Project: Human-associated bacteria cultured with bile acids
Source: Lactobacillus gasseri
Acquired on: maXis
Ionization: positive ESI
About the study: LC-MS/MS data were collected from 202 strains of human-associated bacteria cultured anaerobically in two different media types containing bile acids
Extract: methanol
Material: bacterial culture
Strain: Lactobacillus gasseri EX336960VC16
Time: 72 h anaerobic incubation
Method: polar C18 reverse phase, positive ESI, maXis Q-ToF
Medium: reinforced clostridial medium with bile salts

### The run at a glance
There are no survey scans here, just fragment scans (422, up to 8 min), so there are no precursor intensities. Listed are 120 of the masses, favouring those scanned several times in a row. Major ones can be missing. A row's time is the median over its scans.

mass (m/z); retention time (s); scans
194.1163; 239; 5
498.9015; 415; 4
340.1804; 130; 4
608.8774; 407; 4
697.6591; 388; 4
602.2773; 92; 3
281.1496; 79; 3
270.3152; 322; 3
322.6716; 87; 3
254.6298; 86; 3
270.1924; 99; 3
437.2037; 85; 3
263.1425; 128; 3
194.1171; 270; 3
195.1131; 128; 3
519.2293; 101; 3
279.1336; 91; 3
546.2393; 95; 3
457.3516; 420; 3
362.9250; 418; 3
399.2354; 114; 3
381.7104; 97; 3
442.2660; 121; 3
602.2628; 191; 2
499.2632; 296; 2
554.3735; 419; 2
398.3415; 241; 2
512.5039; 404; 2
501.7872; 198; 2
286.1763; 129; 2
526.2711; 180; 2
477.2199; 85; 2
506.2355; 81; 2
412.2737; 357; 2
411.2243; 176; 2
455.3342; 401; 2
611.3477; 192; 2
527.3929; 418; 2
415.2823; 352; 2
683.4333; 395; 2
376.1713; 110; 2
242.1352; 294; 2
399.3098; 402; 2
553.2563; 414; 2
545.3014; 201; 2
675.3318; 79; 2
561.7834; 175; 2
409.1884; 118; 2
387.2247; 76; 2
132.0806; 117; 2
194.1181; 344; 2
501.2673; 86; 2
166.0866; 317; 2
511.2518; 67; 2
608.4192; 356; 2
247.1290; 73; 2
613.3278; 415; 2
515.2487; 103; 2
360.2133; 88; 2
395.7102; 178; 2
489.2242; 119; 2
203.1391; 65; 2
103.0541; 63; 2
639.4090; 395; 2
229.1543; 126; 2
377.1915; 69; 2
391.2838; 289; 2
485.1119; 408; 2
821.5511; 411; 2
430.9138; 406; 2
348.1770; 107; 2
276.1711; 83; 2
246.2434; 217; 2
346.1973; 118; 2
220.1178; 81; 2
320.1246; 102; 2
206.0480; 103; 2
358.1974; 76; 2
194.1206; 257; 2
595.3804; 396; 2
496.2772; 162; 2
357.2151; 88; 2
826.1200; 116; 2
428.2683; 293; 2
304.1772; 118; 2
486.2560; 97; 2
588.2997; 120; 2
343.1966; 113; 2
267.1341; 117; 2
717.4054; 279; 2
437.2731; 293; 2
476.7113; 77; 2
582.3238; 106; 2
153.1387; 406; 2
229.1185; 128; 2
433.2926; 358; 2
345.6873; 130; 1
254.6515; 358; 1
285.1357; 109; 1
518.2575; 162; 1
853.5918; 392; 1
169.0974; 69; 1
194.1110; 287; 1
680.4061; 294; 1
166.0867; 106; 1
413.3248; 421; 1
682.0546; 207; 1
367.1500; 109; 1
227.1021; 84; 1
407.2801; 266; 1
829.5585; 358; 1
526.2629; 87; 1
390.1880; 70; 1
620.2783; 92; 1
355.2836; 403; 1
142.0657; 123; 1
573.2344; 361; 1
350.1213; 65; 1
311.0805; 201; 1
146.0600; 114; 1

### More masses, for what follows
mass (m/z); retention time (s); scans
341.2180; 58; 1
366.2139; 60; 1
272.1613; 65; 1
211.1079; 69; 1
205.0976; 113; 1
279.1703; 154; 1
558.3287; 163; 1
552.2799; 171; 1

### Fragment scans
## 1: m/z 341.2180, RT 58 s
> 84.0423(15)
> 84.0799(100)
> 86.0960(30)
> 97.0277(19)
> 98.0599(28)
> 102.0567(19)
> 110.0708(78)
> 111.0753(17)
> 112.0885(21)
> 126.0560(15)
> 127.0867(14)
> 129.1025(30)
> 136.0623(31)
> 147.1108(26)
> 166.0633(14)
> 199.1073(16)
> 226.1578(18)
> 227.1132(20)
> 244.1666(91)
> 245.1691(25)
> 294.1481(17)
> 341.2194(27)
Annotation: Likely prolylprolyllysine, NCCCCC(NC(=O)C1CCCN1C(=O)C1CCCN1)C(=O)O or a close isomer (C16H28N4O4, [M+H]+). This scan alone may not settle the call.
Candidates for C16H28N4O4 [M+H]+, with the chance of each:
  prolylprolyllysine, NCCCCC(NC(=O)C1CCCN1C(=O)C1CCCN1)C(=O)O (32%)
  none of these (68%)
Fragment ions:
  m/z 341.2194 C16H29N4O4+ precursor
  m/z 227.1132 C9H15N4O3+
  m/z 199.1073 C9H15N2O3+
  m/z 166.0633 C9H10O3+•
  m/z 136.0623 C7H8N2O+•
  m/z 129.1025 C6H13N2O+
  m/z 127.0867 C6H11N2O+
  m/z 110.0708 C5H8N3+
  m/z 98.0599 C5H8NO+
  m/z 97.0277 C5H5O2+
  m/z 86.0960 C5H12N+
  m/z 84.0799 C5H10N+

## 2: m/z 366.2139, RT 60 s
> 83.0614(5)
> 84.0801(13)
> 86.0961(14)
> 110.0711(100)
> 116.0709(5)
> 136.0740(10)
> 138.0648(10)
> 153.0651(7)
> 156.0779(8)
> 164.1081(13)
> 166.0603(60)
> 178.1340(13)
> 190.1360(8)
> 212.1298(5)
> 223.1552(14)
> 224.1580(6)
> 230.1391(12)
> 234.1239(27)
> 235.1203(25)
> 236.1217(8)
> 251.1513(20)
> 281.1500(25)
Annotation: [M+H]+ of C17H27N5O4; a weak lead is CCC(C)C(N)C(=O)NC(Cc1cnc[nH]1)C(=O)N1CCCC1C(=O)O or something close to it.
Fragment ions:
  m/z 281.1500 C14H21N2O4+
  m/z 234.1239 C12H16N3O2+
  m/z 223.1552 C11H19N4O+
  m/z 178.1340 C10H16N3+
  m/z 166.0603 C7H8N3O2+
  m/z 153.0651 C7H9N2O2+
  m/z 116.0709 C5H10NO2+
  m/z 110.0711 C5H8N3+
  m/z 86.0961 C5H12N+
  m/z 84.0801 C5H10N+

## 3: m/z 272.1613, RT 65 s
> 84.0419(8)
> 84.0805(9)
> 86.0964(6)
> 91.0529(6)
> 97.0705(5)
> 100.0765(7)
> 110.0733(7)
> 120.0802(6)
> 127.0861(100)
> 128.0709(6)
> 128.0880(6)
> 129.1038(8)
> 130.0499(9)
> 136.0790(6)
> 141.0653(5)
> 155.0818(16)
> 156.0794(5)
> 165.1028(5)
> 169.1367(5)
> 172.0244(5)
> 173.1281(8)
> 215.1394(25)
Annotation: [M+H]+ of C12H21N3O4; a weak lead is Gly-Pro-Val, CC(C)C(NC(=O)C1CCCN1C(=O)CN)C(=O)O or something close to it.
Fragment ions:
  m/z 215.1394 C10H19N2O3+
  m/z 173.1281 C8H17N2O2+
  m/z 165.1028 C9H13N2O+
  m/z 155.0818 C7H11N2O2+
  m/z 141.0653 C6H9N2O2+
  m/z 130.0499 C5H8NO3+
  m/z 128.0709 C6H10NO2+
  m/z 127.0861 C6H11N2O+
  m/z 120.0802 C8H10N+
  m/z 100.0765 C5H10NO+
  m/z 86.0964 C5H12N+
  m/z 84.0805 C5H10N+

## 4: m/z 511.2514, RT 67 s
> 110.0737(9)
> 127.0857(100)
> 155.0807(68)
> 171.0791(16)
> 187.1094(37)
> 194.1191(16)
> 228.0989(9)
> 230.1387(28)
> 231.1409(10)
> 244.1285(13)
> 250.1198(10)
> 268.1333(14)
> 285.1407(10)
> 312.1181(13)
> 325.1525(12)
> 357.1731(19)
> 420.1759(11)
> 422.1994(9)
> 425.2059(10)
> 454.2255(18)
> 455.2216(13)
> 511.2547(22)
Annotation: [M+H]+ of C22H34N6O8; a weak lead is CC(NC(=O)C1CCCN1C(=O)CNC(=O)C1CC(O)CN1C(=O)C1CCCN1C(=O)CN)C(=O)O or something close to it.
Fragment ions:
  m/z 511.2547 C22H35N6O8+ precursor
  m/z 420.1759 C20H26N3O7+
  m/z 357.1731 C10H25N6O8+
  m/z 312.1181 C13H18N3O6+
  m/z 285.1407 C8H21N4O7+
  m/z 268.1333 C17H18NO2+
  m/z 244.1285 C10H18N3O4+
  m/z 228.0989 C9H14N3O4+
  m/z 187.1094 C11H13N3+•
  m/z 171.0791 C10H9N3+•
  m/z 155.0807 C7H11N2O2+
  m/z 127.0857 C6H11N2O+

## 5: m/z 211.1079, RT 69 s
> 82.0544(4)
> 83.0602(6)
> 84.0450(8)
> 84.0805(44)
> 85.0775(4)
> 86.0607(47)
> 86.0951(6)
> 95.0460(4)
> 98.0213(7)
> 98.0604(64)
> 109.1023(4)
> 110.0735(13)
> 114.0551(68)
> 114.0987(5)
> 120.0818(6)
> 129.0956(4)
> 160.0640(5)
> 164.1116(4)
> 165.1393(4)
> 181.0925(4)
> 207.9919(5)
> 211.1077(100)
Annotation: [M+H]+ of C10H14N2O3; a weak lead is Cyclic-Pro-hyp, O=C1C2CC(O)CN2C(=O)C2CCCN12 or something close to it.
Fragment ions:
  m/z 211.1077 C10H15N2O3+ precursor
  m/z 114.0551 C5H8NO2+
  m/z 98.0604 C5H8NO+
  m/z 86.0607 C4H8NO+
  m/z 84.0805 C5H10N+
  m/z 84.0450 C4H6NO+
  m/z 83.0602 C4H7N2+

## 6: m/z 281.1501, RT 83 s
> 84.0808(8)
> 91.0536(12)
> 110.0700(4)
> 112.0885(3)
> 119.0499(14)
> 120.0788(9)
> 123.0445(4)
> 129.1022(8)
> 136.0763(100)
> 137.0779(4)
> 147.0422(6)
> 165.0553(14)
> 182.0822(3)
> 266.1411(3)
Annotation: Ion C14H21N2O4+, likely [M+H]+ of C14H20N2O4; structure open.
Candidates for C14H20N2O4 [M+H]+, with the chance of each:
  Val-Tyr, CC(C)C(N)C(=O)NC(Cc1ccc(O)cc1)C(=O)O (13%)
  2-(5-aminopentanoylamino)-3-(4-hydroxyphenyl)propanoic acid, NCCCCC(=O)NC(Cc1ccc(O)cc1)C(=O)O (9%)
  Tyrosyl-Valine, CC(C)C(NC(=O)C(N)Cc1ccc(O)cc1)C(=O)O (6%)
  none of these (72%)
Fragment ions:
  m/z 165.0553 C9H9O3+
  m/z 136.0763 C8H10NO+
  m/z 129.1022 C6H13N2O+
  m/z 119.0499 C8H7O+
  m/z 91.0536 C7H7+
  m/z 84.0808 C5H10N+

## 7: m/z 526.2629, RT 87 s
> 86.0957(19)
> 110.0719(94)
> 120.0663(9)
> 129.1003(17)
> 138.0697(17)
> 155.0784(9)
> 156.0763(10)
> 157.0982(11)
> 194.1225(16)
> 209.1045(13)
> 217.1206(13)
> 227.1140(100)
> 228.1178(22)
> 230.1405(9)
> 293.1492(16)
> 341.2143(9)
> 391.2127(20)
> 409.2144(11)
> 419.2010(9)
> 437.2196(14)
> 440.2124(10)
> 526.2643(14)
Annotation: [M+H]+ of C22H35N7O8; a weak lead is CC(C)CC(NC(=O)CNC(=O)C(N)CCC(=O)O)C(=O)NC(Cc1cnc[nH]1)C(=O)NC(C)C(=O)O or something close to it.
Candidates for C22H35N7O8 [M+H]+, with the chance of each:
  CC(C)CC(NC(=O)CNC(=O)C(N)CCC(=O)O)C(=O)NC(Cc1cnc[nH]1)C(=O)NC(C)C(=O)O (13%)
  none of these (87%)
Fragment ions:
  m/z 526.2643 C22H36N7O8+ precursor
  m/z 440.2124 C19H30N5O7+
  m/z 391.2127 C21H25N7O+•
  m/z 341.2143 C11H29N6O6+
  m/z 293.1492 C15H21N2O4+
  m/z 230.1405 C12H16N5+
  m/z 227.1140 C9H15N4O3+
  m/z 156.0763 C6H10N3O2+
  m/z 120.0663 C4H10NO3+
  m/z 110.0719 C5H8N3+
  m/z 86.0957 C5H12N+

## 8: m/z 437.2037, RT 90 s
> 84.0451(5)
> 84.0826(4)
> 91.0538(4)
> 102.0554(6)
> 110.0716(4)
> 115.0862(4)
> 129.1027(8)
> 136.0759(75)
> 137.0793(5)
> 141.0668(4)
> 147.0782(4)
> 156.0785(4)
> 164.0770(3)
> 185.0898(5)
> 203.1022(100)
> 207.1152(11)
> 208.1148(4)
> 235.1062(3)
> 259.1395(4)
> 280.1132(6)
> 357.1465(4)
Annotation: Ion C20H29N4O7+, likely [M+H]+ of C20H28N4O7; structure open. Likely class: Polypeptides.
Fragment ions:
  m/z 357.1465 C19H21N2O5+
  m/z 280.1132 C9H18N3O7+
  m/z 203.1022 C8H15N2O4+
  m/z 136.0759 C8H10NO+
  m/z 129.1027 C6H13N2O+
  m/z 110.0716 C5H8N3+
  m/z 102.0554 C4H8NO2+
  m/z 84.0451 C4H6NO+

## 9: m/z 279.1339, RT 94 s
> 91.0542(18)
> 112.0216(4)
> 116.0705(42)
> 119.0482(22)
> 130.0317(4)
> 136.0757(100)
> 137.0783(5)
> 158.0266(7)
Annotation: C14H18N2O4, [M+H]+: tyrosyl-proline or an isomer (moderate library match). NC(Cc1ccc(O)cc1)C(=O)N1CCCC1C(=O)O.
Fragment ions:
  m/z 136.0757 C8H10NO+
  m/z 119.0482 C8H7O+
  m/z 116.0705 C5H10NO2+
  m/z 91.0542 C7H7+

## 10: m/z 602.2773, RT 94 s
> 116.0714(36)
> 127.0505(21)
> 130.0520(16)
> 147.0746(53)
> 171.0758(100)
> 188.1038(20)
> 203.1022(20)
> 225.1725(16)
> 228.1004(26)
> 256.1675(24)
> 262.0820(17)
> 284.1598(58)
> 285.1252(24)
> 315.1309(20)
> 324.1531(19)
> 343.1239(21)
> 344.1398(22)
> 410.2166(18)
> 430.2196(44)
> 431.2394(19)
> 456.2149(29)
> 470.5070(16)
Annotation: Ion C24H40N7O11+, likely [M+H]+ of C24H39N7O11; structure open. This scan alone may not settle the call.
Fragment ions:
  m/z 430.2196 C19H32N3O8+
  m/z 344.1398 C9H22N5O9+
  m/z 315.1309 C12H19N4O6+
  m/z 285.1252 C19H15N3+•
  m/z 284.1598 C13H22N3O4+
  m/z 203.1022 C8H15N2O4+
  m/z 188.1038 C7H14N3O3+
  m/z 171.0758 C7H11N2O3+
  m/z 130.0520 C8H6N2+•
  m/z 127.0505 C5H7N2O2+
  m/z 116.0714 C5H10NO2+

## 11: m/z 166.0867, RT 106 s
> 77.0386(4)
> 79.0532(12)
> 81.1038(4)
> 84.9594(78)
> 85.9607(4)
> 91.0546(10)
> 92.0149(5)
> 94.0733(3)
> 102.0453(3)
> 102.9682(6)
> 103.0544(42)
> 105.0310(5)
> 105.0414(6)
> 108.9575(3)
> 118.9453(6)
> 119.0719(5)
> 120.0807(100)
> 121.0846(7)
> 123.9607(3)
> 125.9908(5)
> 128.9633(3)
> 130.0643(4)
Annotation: [M+H]+ of C9H11NO2, probably Phenylalanine, NC(Cc1ccccc1)C(=O)O. Likely class: Carboxylic acids and derivatives. This scan alone may not settle the call.
Candidates for C9H11NO2 [M+H]+, with the chance of each:
  Phenylalanine, NC(Cc1ccccc1)C(=O)O (84%)
  none of these (16%)
Fragment ions:
  m/z 120.0807 C8H10N+ phenylalanine immonium
  m/z 103.0544 C8H7+
  m/z 91.0546 C7H7+ benzyl/tropylium
  m/z 77.0386 C6H5+ phenyl

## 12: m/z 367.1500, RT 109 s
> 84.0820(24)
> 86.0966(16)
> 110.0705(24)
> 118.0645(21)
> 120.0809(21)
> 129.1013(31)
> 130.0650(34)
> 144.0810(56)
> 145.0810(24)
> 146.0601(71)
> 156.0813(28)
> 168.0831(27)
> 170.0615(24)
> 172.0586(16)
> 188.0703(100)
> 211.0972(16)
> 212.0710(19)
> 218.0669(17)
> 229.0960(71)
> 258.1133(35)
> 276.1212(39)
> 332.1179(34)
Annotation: [M+H]+ of C17H22N2O7. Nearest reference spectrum 1-beta-D-Glucopyranosyl-L-tryptophan, NC(Cc1cn(C2OC(CO)C(O)C(O)C2O)c2ccccc12)C(=O)O; the fit is partial, so an isomer is as likely.
Fragment ions:
  m/z 258.1133 C15H16NO3+
  m/z 229.0960 C13H13N2O2+
  m/z 218.0669 C8H12NO6+
  m/z 188.0703 C11H10NO2+
  m/z 156.0813 C11H10N+
  m/z 146.0601 C9H8NO+
  m/z 144.0810 C10H10N+
  m/z 130.0650 C9H8N+
  m/z 118.0645 C8H8N+

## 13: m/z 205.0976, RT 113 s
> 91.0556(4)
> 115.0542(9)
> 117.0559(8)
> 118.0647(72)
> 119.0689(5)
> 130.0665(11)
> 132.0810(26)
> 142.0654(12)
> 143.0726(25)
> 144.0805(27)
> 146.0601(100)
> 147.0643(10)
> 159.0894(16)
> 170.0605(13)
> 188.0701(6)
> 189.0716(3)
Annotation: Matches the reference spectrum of Tryptophan. Formula C11H12N2O2, ion [M+H]+, structure NC(Cc1c[nH]c2ccccc12)C(=O)O.
Fragment ions:
  m/z 188.0701 C11H10NO2+
  m/z 170.0605 C11H8NO+
  m/z 146.0601 C9H8NO+
  m/z 144.0805 C10H10N+
  m/z 143.0726 C10H9N+•
  m/z 142.0654 C10H8N+
  m/z 132.0810 C9H10N+
  m/z 118.0647 C8H8N+
  m/z 115.0542 C9H7+

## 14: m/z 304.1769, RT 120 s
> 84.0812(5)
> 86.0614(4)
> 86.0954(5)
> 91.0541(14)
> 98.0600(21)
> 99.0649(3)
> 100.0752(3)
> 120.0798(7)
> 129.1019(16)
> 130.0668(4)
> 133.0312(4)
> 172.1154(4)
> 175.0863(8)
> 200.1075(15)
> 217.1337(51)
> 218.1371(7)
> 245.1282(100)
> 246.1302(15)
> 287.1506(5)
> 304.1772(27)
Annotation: Likely N=C(N)NCCCC1NC(=O)C(Cc2ccccc2)NC1=O or a close isomer (C15H21N5O2, [M+H]+).
Fragment ions:
  m/z 304.1772 C15H22N5O2+ precursor
  m/z 287.1506 C15H19N4O2+
  m/z 245.1282 C14H17N2O2+
  m/z 217.1337 C13H17N2O+
  m/z 200.1075 C13H14NO+
  m/z 175.0863 C10H11N2O+
  m/z 129.1019 C6H13N2O+
  m/z 120.0798 C8H10N+
  m/z 98.0600 C5H8NO+
  m/z 91.0541 C7H7+
  m/z 84.0812 C5H10N+

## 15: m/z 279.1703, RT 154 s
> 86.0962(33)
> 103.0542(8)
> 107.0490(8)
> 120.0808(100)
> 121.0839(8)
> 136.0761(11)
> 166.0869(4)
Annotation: Likely H-Ile-Phe, CCC(C)C(N)C(=O)NC(Cc1ccccc1)C(=O)O or a close isomer (C15H22N2O3, [M+H]+).
Fragment ions:
  m/z 136.0761 C8H10NO+
  m/z 120.0808 C8H10N+
  m/z 107.0490 C7H7O+
  m/z 103.0542 C8H7+
  m/z 86.0962 C5H12N+

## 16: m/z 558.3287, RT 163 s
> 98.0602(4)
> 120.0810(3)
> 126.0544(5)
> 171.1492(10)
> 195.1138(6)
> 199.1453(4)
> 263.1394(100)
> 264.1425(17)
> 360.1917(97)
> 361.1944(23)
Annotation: Likely CC(C)C(N)C(=O)NC(C(=O)N1CCCC1C(=O)N1CCCC1C(=O)NC(Cc1ccccc1)C(=O)O)C(C)C or a close isomer (C29H43N5O6, [M+H]+).
Fragment ions:
  m/z 360.1917 C19H26N3O4+
  m/z 263.1394 C14H19N2O3+
  m/z 195.1138 C10H15N2O2+
  m/z 171.1492 C9H19N2O+
  m/z 126.0544 C6H8NO2+
  m/z 98.0602 C5H8NO+

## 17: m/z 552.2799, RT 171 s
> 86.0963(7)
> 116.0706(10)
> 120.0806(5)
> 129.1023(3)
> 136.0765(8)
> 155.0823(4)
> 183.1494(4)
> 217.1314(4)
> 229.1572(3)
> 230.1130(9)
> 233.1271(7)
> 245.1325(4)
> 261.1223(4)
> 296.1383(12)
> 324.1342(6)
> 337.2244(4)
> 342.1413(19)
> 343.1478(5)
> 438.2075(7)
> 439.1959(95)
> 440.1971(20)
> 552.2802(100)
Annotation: [M+Na]+ of C27H39N5O6; a weak lead is CCC(C)C(NC(=O)C1CCCN1C(=O)C(Cc1ccccc1)NC(=O)C1CCCN1C(=O)CN)C(=O)O or something close to it.
Candidates for C27H39N5O6 [M+Na]+, with the chance of each:
  CCC(C)C(NC(=O)C1CCCN1C(=O)C(Cc1ccccc1)NC(=O)C1CCCN1C(=O)CN)C(=O)O (11%)
  CC(C)CC(NC(=O)C1CCCN1C(=O)C(Cc1ccccc1)NC(=O)C1CCCN1C(=O)CN)C(=O)O (5%)
  none of these (84%)
Fragment ions:
  m/z 552.2802 C27H39N5NaO6+ precursor
  m/z 324.1342 C18H18N3O3+
  m/z 230.1130 C9H16N3O4+
  m/z 217.1314 C11H18N2NaO+
  m/z 183.1494 C10H19N2O+
  m/z 136.0765 C8H10NO+
  m/z 120.0806 C8H10N+
  m/z 116.0706 C5H10NO2+
  m/z 86.0963 C5H12N+

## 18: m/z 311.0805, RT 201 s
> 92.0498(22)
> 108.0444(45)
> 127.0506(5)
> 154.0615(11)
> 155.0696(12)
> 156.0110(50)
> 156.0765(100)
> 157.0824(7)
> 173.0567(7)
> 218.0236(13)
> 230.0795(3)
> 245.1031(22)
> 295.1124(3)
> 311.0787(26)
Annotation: [M+H]+ of C12H14N4O4S, probably Sulfadimethoxine, COc1cc(NS(=O)(=O)c2ccc(N)cc2)nc(OC)n1.
Candidates for C12H14N4O4S [M+H]+, with the chance of each:
  Sulfadimethoxine, COc1cc(NS(=O)(=O)c2ccc(N)cc2)nc(OC)n1 (79%)
  sulphamoprine, COc1cc(OC)nc(NS(=O)(=O)c2ccc(N)cc2)n1 (9%)
  Sulfadoxine, COc1ncnc(NS(=O)(=O)c2ccc(N)cc2)c1OC (5%)
  none of these (7%)
Fragment ions:
  m/z 311.0787 C12H15N4O4S+ precursor
  m/z 245.1031 C12H13N4O2+
  m/z 218.0236 C6H8N3O4S+
  m/z 156.0765 C6H10N3O2+
  m/z 156.0110 C6H6NO2S+
  m/z 155.0696 C8H11O3+
  m/z 154.0615 C6H8N3O2+
  m/z 127.0506 C5H7N2O2+
  m/z 108.0444 C6H6NO+
  m/z 92.0498 C6H6N+

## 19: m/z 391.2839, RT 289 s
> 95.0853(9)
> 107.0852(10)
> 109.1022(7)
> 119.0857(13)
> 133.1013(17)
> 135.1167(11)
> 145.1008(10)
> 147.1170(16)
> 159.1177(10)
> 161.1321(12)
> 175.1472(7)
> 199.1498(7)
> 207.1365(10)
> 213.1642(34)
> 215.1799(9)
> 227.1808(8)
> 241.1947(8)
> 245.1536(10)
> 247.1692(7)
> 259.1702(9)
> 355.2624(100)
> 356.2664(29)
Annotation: [M+H-H2O]+ of cholic acid (C24H40O5); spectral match. CC(CCC(=O)O)C1CCC2C3C(O)CC4CC(O)CCC4(C)C3CC(O)C12C The isomer 1beta,3alpha,7alpha-Trihydroxy-5beta-cholan-24-oic Acid (CC(CCC(=O)O)C1CCC2C3C(O)CC4CC(O)CC(O)C4(C)C3CCC12C) fits about as well.
Fragment ions:
  m/z 355.2624 C24H35O2+
  m/z 259.1702 C17H23O2+
  m/z 247.1692 C16H23O2+
  m/z 245.1536 C16H21O2+
  m/z 241.1947 C18H25+
  m/z 215.1799 C16H23+
  m/z 213.1642 C16H21+
  m/z 175.1472 C13H19+
  m/z 161.1321 C12H17+
  m/z 159.1177 C12H15+
  m/z 147.1170 C11H15+
  m/z 145.1008 C11H13+
  m/z 135.1167 C10H15+
  m/z 133.1013 C10H13+
  m/z 119.0857 C9H11+
  m/z 107.0852 C8H11+
  m/z 95.0853 C7H11+

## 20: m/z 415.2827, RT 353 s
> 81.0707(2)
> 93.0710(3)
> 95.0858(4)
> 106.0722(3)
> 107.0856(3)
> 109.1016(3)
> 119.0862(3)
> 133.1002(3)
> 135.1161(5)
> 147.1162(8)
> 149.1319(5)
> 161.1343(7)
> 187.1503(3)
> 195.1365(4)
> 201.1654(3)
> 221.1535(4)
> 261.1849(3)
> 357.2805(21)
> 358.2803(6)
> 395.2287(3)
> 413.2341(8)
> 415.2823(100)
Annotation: ChenoDeoxyCholic acid, CC(CCC(=O)O)C1CCC2C3C(O)CC4CC(O)CCC4(C)C3CCC12C or a close isomer (C24H40O4, [M+Na]+).
Fragment ions:
  m/z 415.2823 C24H40NaO4+ precursor
  m/z 357.2805 C24H37O2+
  m/z 261.1849 C17H25O2+
  m/z 221.1535 C14H21O2+
  m/z 195.1365 C10H20NaO2+
  m/z 149.1319 C11H17+
  m/z 147.1162 C11H15+
  m/z 135.1161 C10H15+
  m/z 133.1002 C10H13+
  m/z 119.0862 C9H11+
  m/z 109.1016 C8H13+
  m/z 107.0856 C8H11+
  m/z 95.0858 C7H11+
  m/z 81.0707 C6H9+

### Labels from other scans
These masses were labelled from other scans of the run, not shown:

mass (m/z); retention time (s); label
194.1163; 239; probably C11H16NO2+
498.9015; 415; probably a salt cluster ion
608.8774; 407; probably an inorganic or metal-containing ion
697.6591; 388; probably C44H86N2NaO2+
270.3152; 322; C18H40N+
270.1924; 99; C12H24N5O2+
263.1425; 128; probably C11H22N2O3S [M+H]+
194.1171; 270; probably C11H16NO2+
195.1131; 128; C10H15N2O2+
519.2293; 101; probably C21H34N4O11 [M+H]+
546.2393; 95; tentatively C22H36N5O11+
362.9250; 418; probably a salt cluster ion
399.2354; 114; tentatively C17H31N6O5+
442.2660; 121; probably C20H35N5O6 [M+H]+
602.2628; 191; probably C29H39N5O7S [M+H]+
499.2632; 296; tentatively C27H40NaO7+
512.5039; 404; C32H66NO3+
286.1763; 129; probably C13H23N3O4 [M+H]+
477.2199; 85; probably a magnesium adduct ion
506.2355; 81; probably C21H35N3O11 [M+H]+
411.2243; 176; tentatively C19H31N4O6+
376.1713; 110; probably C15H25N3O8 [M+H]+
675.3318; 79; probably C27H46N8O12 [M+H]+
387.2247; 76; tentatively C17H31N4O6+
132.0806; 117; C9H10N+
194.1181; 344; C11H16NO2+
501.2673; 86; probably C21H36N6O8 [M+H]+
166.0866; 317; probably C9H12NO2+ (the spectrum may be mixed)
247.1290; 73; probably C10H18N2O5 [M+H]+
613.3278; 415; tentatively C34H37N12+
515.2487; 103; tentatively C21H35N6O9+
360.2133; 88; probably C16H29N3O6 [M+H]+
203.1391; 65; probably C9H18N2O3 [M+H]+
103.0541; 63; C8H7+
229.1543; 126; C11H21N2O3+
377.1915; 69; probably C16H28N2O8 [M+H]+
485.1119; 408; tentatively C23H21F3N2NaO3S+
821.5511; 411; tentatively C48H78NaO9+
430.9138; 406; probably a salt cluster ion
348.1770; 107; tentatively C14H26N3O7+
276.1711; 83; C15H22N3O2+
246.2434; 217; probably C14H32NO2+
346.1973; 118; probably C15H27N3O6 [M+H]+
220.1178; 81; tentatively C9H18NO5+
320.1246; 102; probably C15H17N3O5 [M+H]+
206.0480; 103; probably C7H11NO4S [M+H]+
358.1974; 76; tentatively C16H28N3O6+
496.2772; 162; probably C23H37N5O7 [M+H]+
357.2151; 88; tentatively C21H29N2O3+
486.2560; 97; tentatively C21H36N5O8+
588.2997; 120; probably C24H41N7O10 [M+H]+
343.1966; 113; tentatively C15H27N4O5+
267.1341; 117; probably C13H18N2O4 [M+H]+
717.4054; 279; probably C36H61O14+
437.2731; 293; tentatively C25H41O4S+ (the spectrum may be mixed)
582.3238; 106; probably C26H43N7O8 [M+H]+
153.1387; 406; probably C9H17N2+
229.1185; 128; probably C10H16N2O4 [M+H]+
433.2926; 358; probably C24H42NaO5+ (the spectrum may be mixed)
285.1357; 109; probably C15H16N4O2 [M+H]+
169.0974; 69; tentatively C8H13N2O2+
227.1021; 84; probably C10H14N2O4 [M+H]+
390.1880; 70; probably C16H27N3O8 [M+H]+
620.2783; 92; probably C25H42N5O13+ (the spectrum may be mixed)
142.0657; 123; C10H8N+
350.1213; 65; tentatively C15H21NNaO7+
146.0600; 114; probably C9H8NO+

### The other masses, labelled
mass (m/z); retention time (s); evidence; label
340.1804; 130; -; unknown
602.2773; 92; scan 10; probably C24H39N7O11 [M+H]+
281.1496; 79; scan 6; probably C14H20N2O4 [M+H]+
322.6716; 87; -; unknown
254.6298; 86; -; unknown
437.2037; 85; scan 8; probably C20H28N4O7 [M+H]+
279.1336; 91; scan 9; tentatively tyrosyl-proline or an isomer, C14H18N2O4 [M+H]+
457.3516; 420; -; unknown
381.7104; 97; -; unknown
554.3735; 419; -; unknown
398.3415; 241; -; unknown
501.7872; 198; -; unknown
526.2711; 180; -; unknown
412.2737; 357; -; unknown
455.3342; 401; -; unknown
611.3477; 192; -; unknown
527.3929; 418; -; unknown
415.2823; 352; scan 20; ChenoDeoxyCholic acid or an isomer, C24H40O4 [M+Na]+
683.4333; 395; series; probably an ethoxylated polymer, in a series 44.026 Da apart in neutral mass
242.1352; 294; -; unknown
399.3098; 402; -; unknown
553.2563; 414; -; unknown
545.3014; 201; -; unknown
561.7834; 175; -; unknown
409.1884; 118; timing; probably [2M+H]+ of the molecule that gives 205.0976 (putatively Tryptophan)
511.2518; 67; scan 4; tentatively CC(NC(=O)C1CCCN1C(=O)CNC(=O)C1CC(O)CN1C(=O)C1CCCN1C(=O)CN)C(=O)O or an isomer, C22H34N6O8 [M+H]+
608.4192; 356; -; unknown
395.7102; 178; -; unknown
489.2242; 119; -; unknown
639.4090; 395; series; probably an ethoxylated polymer, in a series 44.026 Da apart in neutral mass
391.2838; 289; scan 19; putatively cholic acid or an isomer, C24H40O5 [M+H-H2O]+
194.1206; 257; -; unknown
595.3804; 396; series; probably an ethoxylated polymer, in a series 44.026 Da apart in neutral mass
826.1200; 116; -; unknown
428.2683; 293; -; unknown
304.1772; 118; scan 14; likely N=C(N)NCCCC1NC(=O)C(Cc2ccccc2)NC1=O or an isomer, C15H21N5O2 [M+H]+
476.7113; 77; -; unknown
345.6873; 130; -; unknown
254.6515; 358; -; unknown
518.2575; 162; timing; probably [M+Na]+ of the molecule that gives 496.2772 (C23H37N5O7)
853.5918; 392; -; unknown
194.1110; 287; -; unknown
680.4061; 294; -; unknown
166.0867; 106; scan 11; likely Phenylalanine, C9H11NO2 [M+H]+
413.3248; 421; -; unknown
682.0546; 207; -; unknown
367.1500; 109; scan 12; tentatively 1-beta-D-Glucopyranosyl-L-tryptophan or an isomer, C17H22N2O7 [M+H]+
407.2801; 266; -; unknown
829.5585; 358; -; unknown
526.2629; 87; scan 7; tentatively CC(C)CC(NC(=O)CNC(=O)C(N)CCC(=O)O)C(=O)NC(Cc1cnc[nH]1)C(=O)NC(C)C(=O)O or an isomer, C22H35N7O8 [M+H]+
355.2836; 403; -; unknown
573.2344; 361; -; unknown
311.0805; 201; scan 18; likely Sulfadimethoxine, C12H14N4O4S [M+H]+, often an added standard
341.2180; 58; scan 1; likely prolylprolyllysine or an isomer, C16H28N4O4 [M+H]+
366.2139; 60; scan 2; tentatively CCC(C)C(N)C(=O)NC(Cc1cnc[nH]1)C(=O)N1CCCC1C(=O)O or an isomer, C17H27N5O4 [M+H]+
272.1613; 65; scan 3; tentatively Gly-Pro-Val or an isomer, C12H21N3O4 [M+H]+
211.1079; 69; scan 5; tentatively Cyclic-Pro-hyp or an isomer, C10H14N2O3 [M+H]+
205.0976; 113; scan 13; putatively Tryptophan, C11H12N2O2 [M+H]+
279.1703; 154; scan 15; likely H-Ile-Phe or an isomer, C15H22N2O3 [M+H]+
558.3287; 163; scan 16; likely CC(C)C(N)C(=O)NC(C(=O)N1CCCC1C(=O)N1CCCC1C(=O)NC(Cc1ccccc1)C(=O)O)C(C)C or an isomer, C29H43N5O6 [M+H]+
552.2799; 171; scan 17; tentatively CCC(C)C(NC(=O)C1CCCN1C(=O)C(Cc1ccccc1)NC(=O)C1CCCN1C(=O)CN)C(=O)O or an isomer, C27H39N5O6 [M+Na]+

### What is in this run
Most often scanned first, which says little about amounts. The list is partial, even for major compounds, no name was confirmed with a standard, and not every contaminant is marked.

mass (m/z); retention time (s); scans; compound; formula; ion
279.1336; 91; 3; tentatively tyrosyl-proline or an isomer; C14H18N2O4; [M+H]+
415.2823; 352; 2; ChenoDeoxyCholic acid or an isomer; C24H40O4; [M+Na]+
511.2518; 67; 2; tentatively CC(NC(=O)C1CCCN1C(=O)CNC(=O)C1CC(O)CN1C(=O)C1CCCN1C(=O)CN)C(=O)O or an isomer; C22H34N6O8; [M+H]+
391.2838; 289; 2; putatively cholic acid or an isomer; C24H40O5; [M+H-H2O]+
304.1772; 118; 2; likely N=C(N)NCCCC1NC(=O)C(Cc2ccccc2)NC1=O or an isomer; C15H21N5O2; [M+H]+
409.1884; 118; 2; putatively Tryptophan; C11H12N2O2; probably [2M+H]+
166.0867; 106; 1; likely Phenylalanine; C9H11NO2; [M+H]+
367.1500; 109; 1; tentatively 1-beta-D-Glucopyranosyl-L-tryptophan or an isomer; C17H22N2O7; [M+H]+
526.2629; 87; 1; tentatively CC(C)CC(NC(=O)CNC(=O)C(N)CCC(=O)O)C(=O)NC(Cc1cnc[nH]1)C(=O)NC(C)C(=O)O or an isomer; C22H35N7O8; [M+H]+
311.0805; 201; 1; likely Sulfadimethoxine, often an added standard; C12H14N4O4S; [M+H]+
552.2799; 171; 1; tentatively CCC(C)C(NC(=O)C1CCCN1C(=O)C(Cc1ccccc1)NC(=O)C1CCCN1C(=O)CN)C(=O)O or an isomer; C27H39N5O6; [M+Na]+
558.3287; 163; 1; likely CC(C)C(N)C(=O)NC(C(=O)N1CCCC1C(=O)N1CCCC1C(=O)NC(Cc1ccccc1)C(=O)O)C(C)C or an isomer; C29H43N5O6; [M+H]+
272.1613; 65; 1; tentatively Gly-Pro-Val or an isomer; C12H21N3O4; [M+H]+
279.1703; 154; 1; likely H-Ile-Phe or an isomer; C15H22N2O3; [M+H]+
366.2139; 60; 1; tentatively CCC(C)C(N)C(=O)NC(Cc1cnc[nH]1)C(=O)N1CCCC1C(=O)O or an isomer; C17H27N5O4; [M+H]+
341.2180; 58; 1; likely prolylprolyllysine or an isomer; C16H28N4O4; [M+H]+
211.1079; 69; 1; tentatively Cyclic-Pro-hyp or an isomer; C10H14N2O3; [M+H]+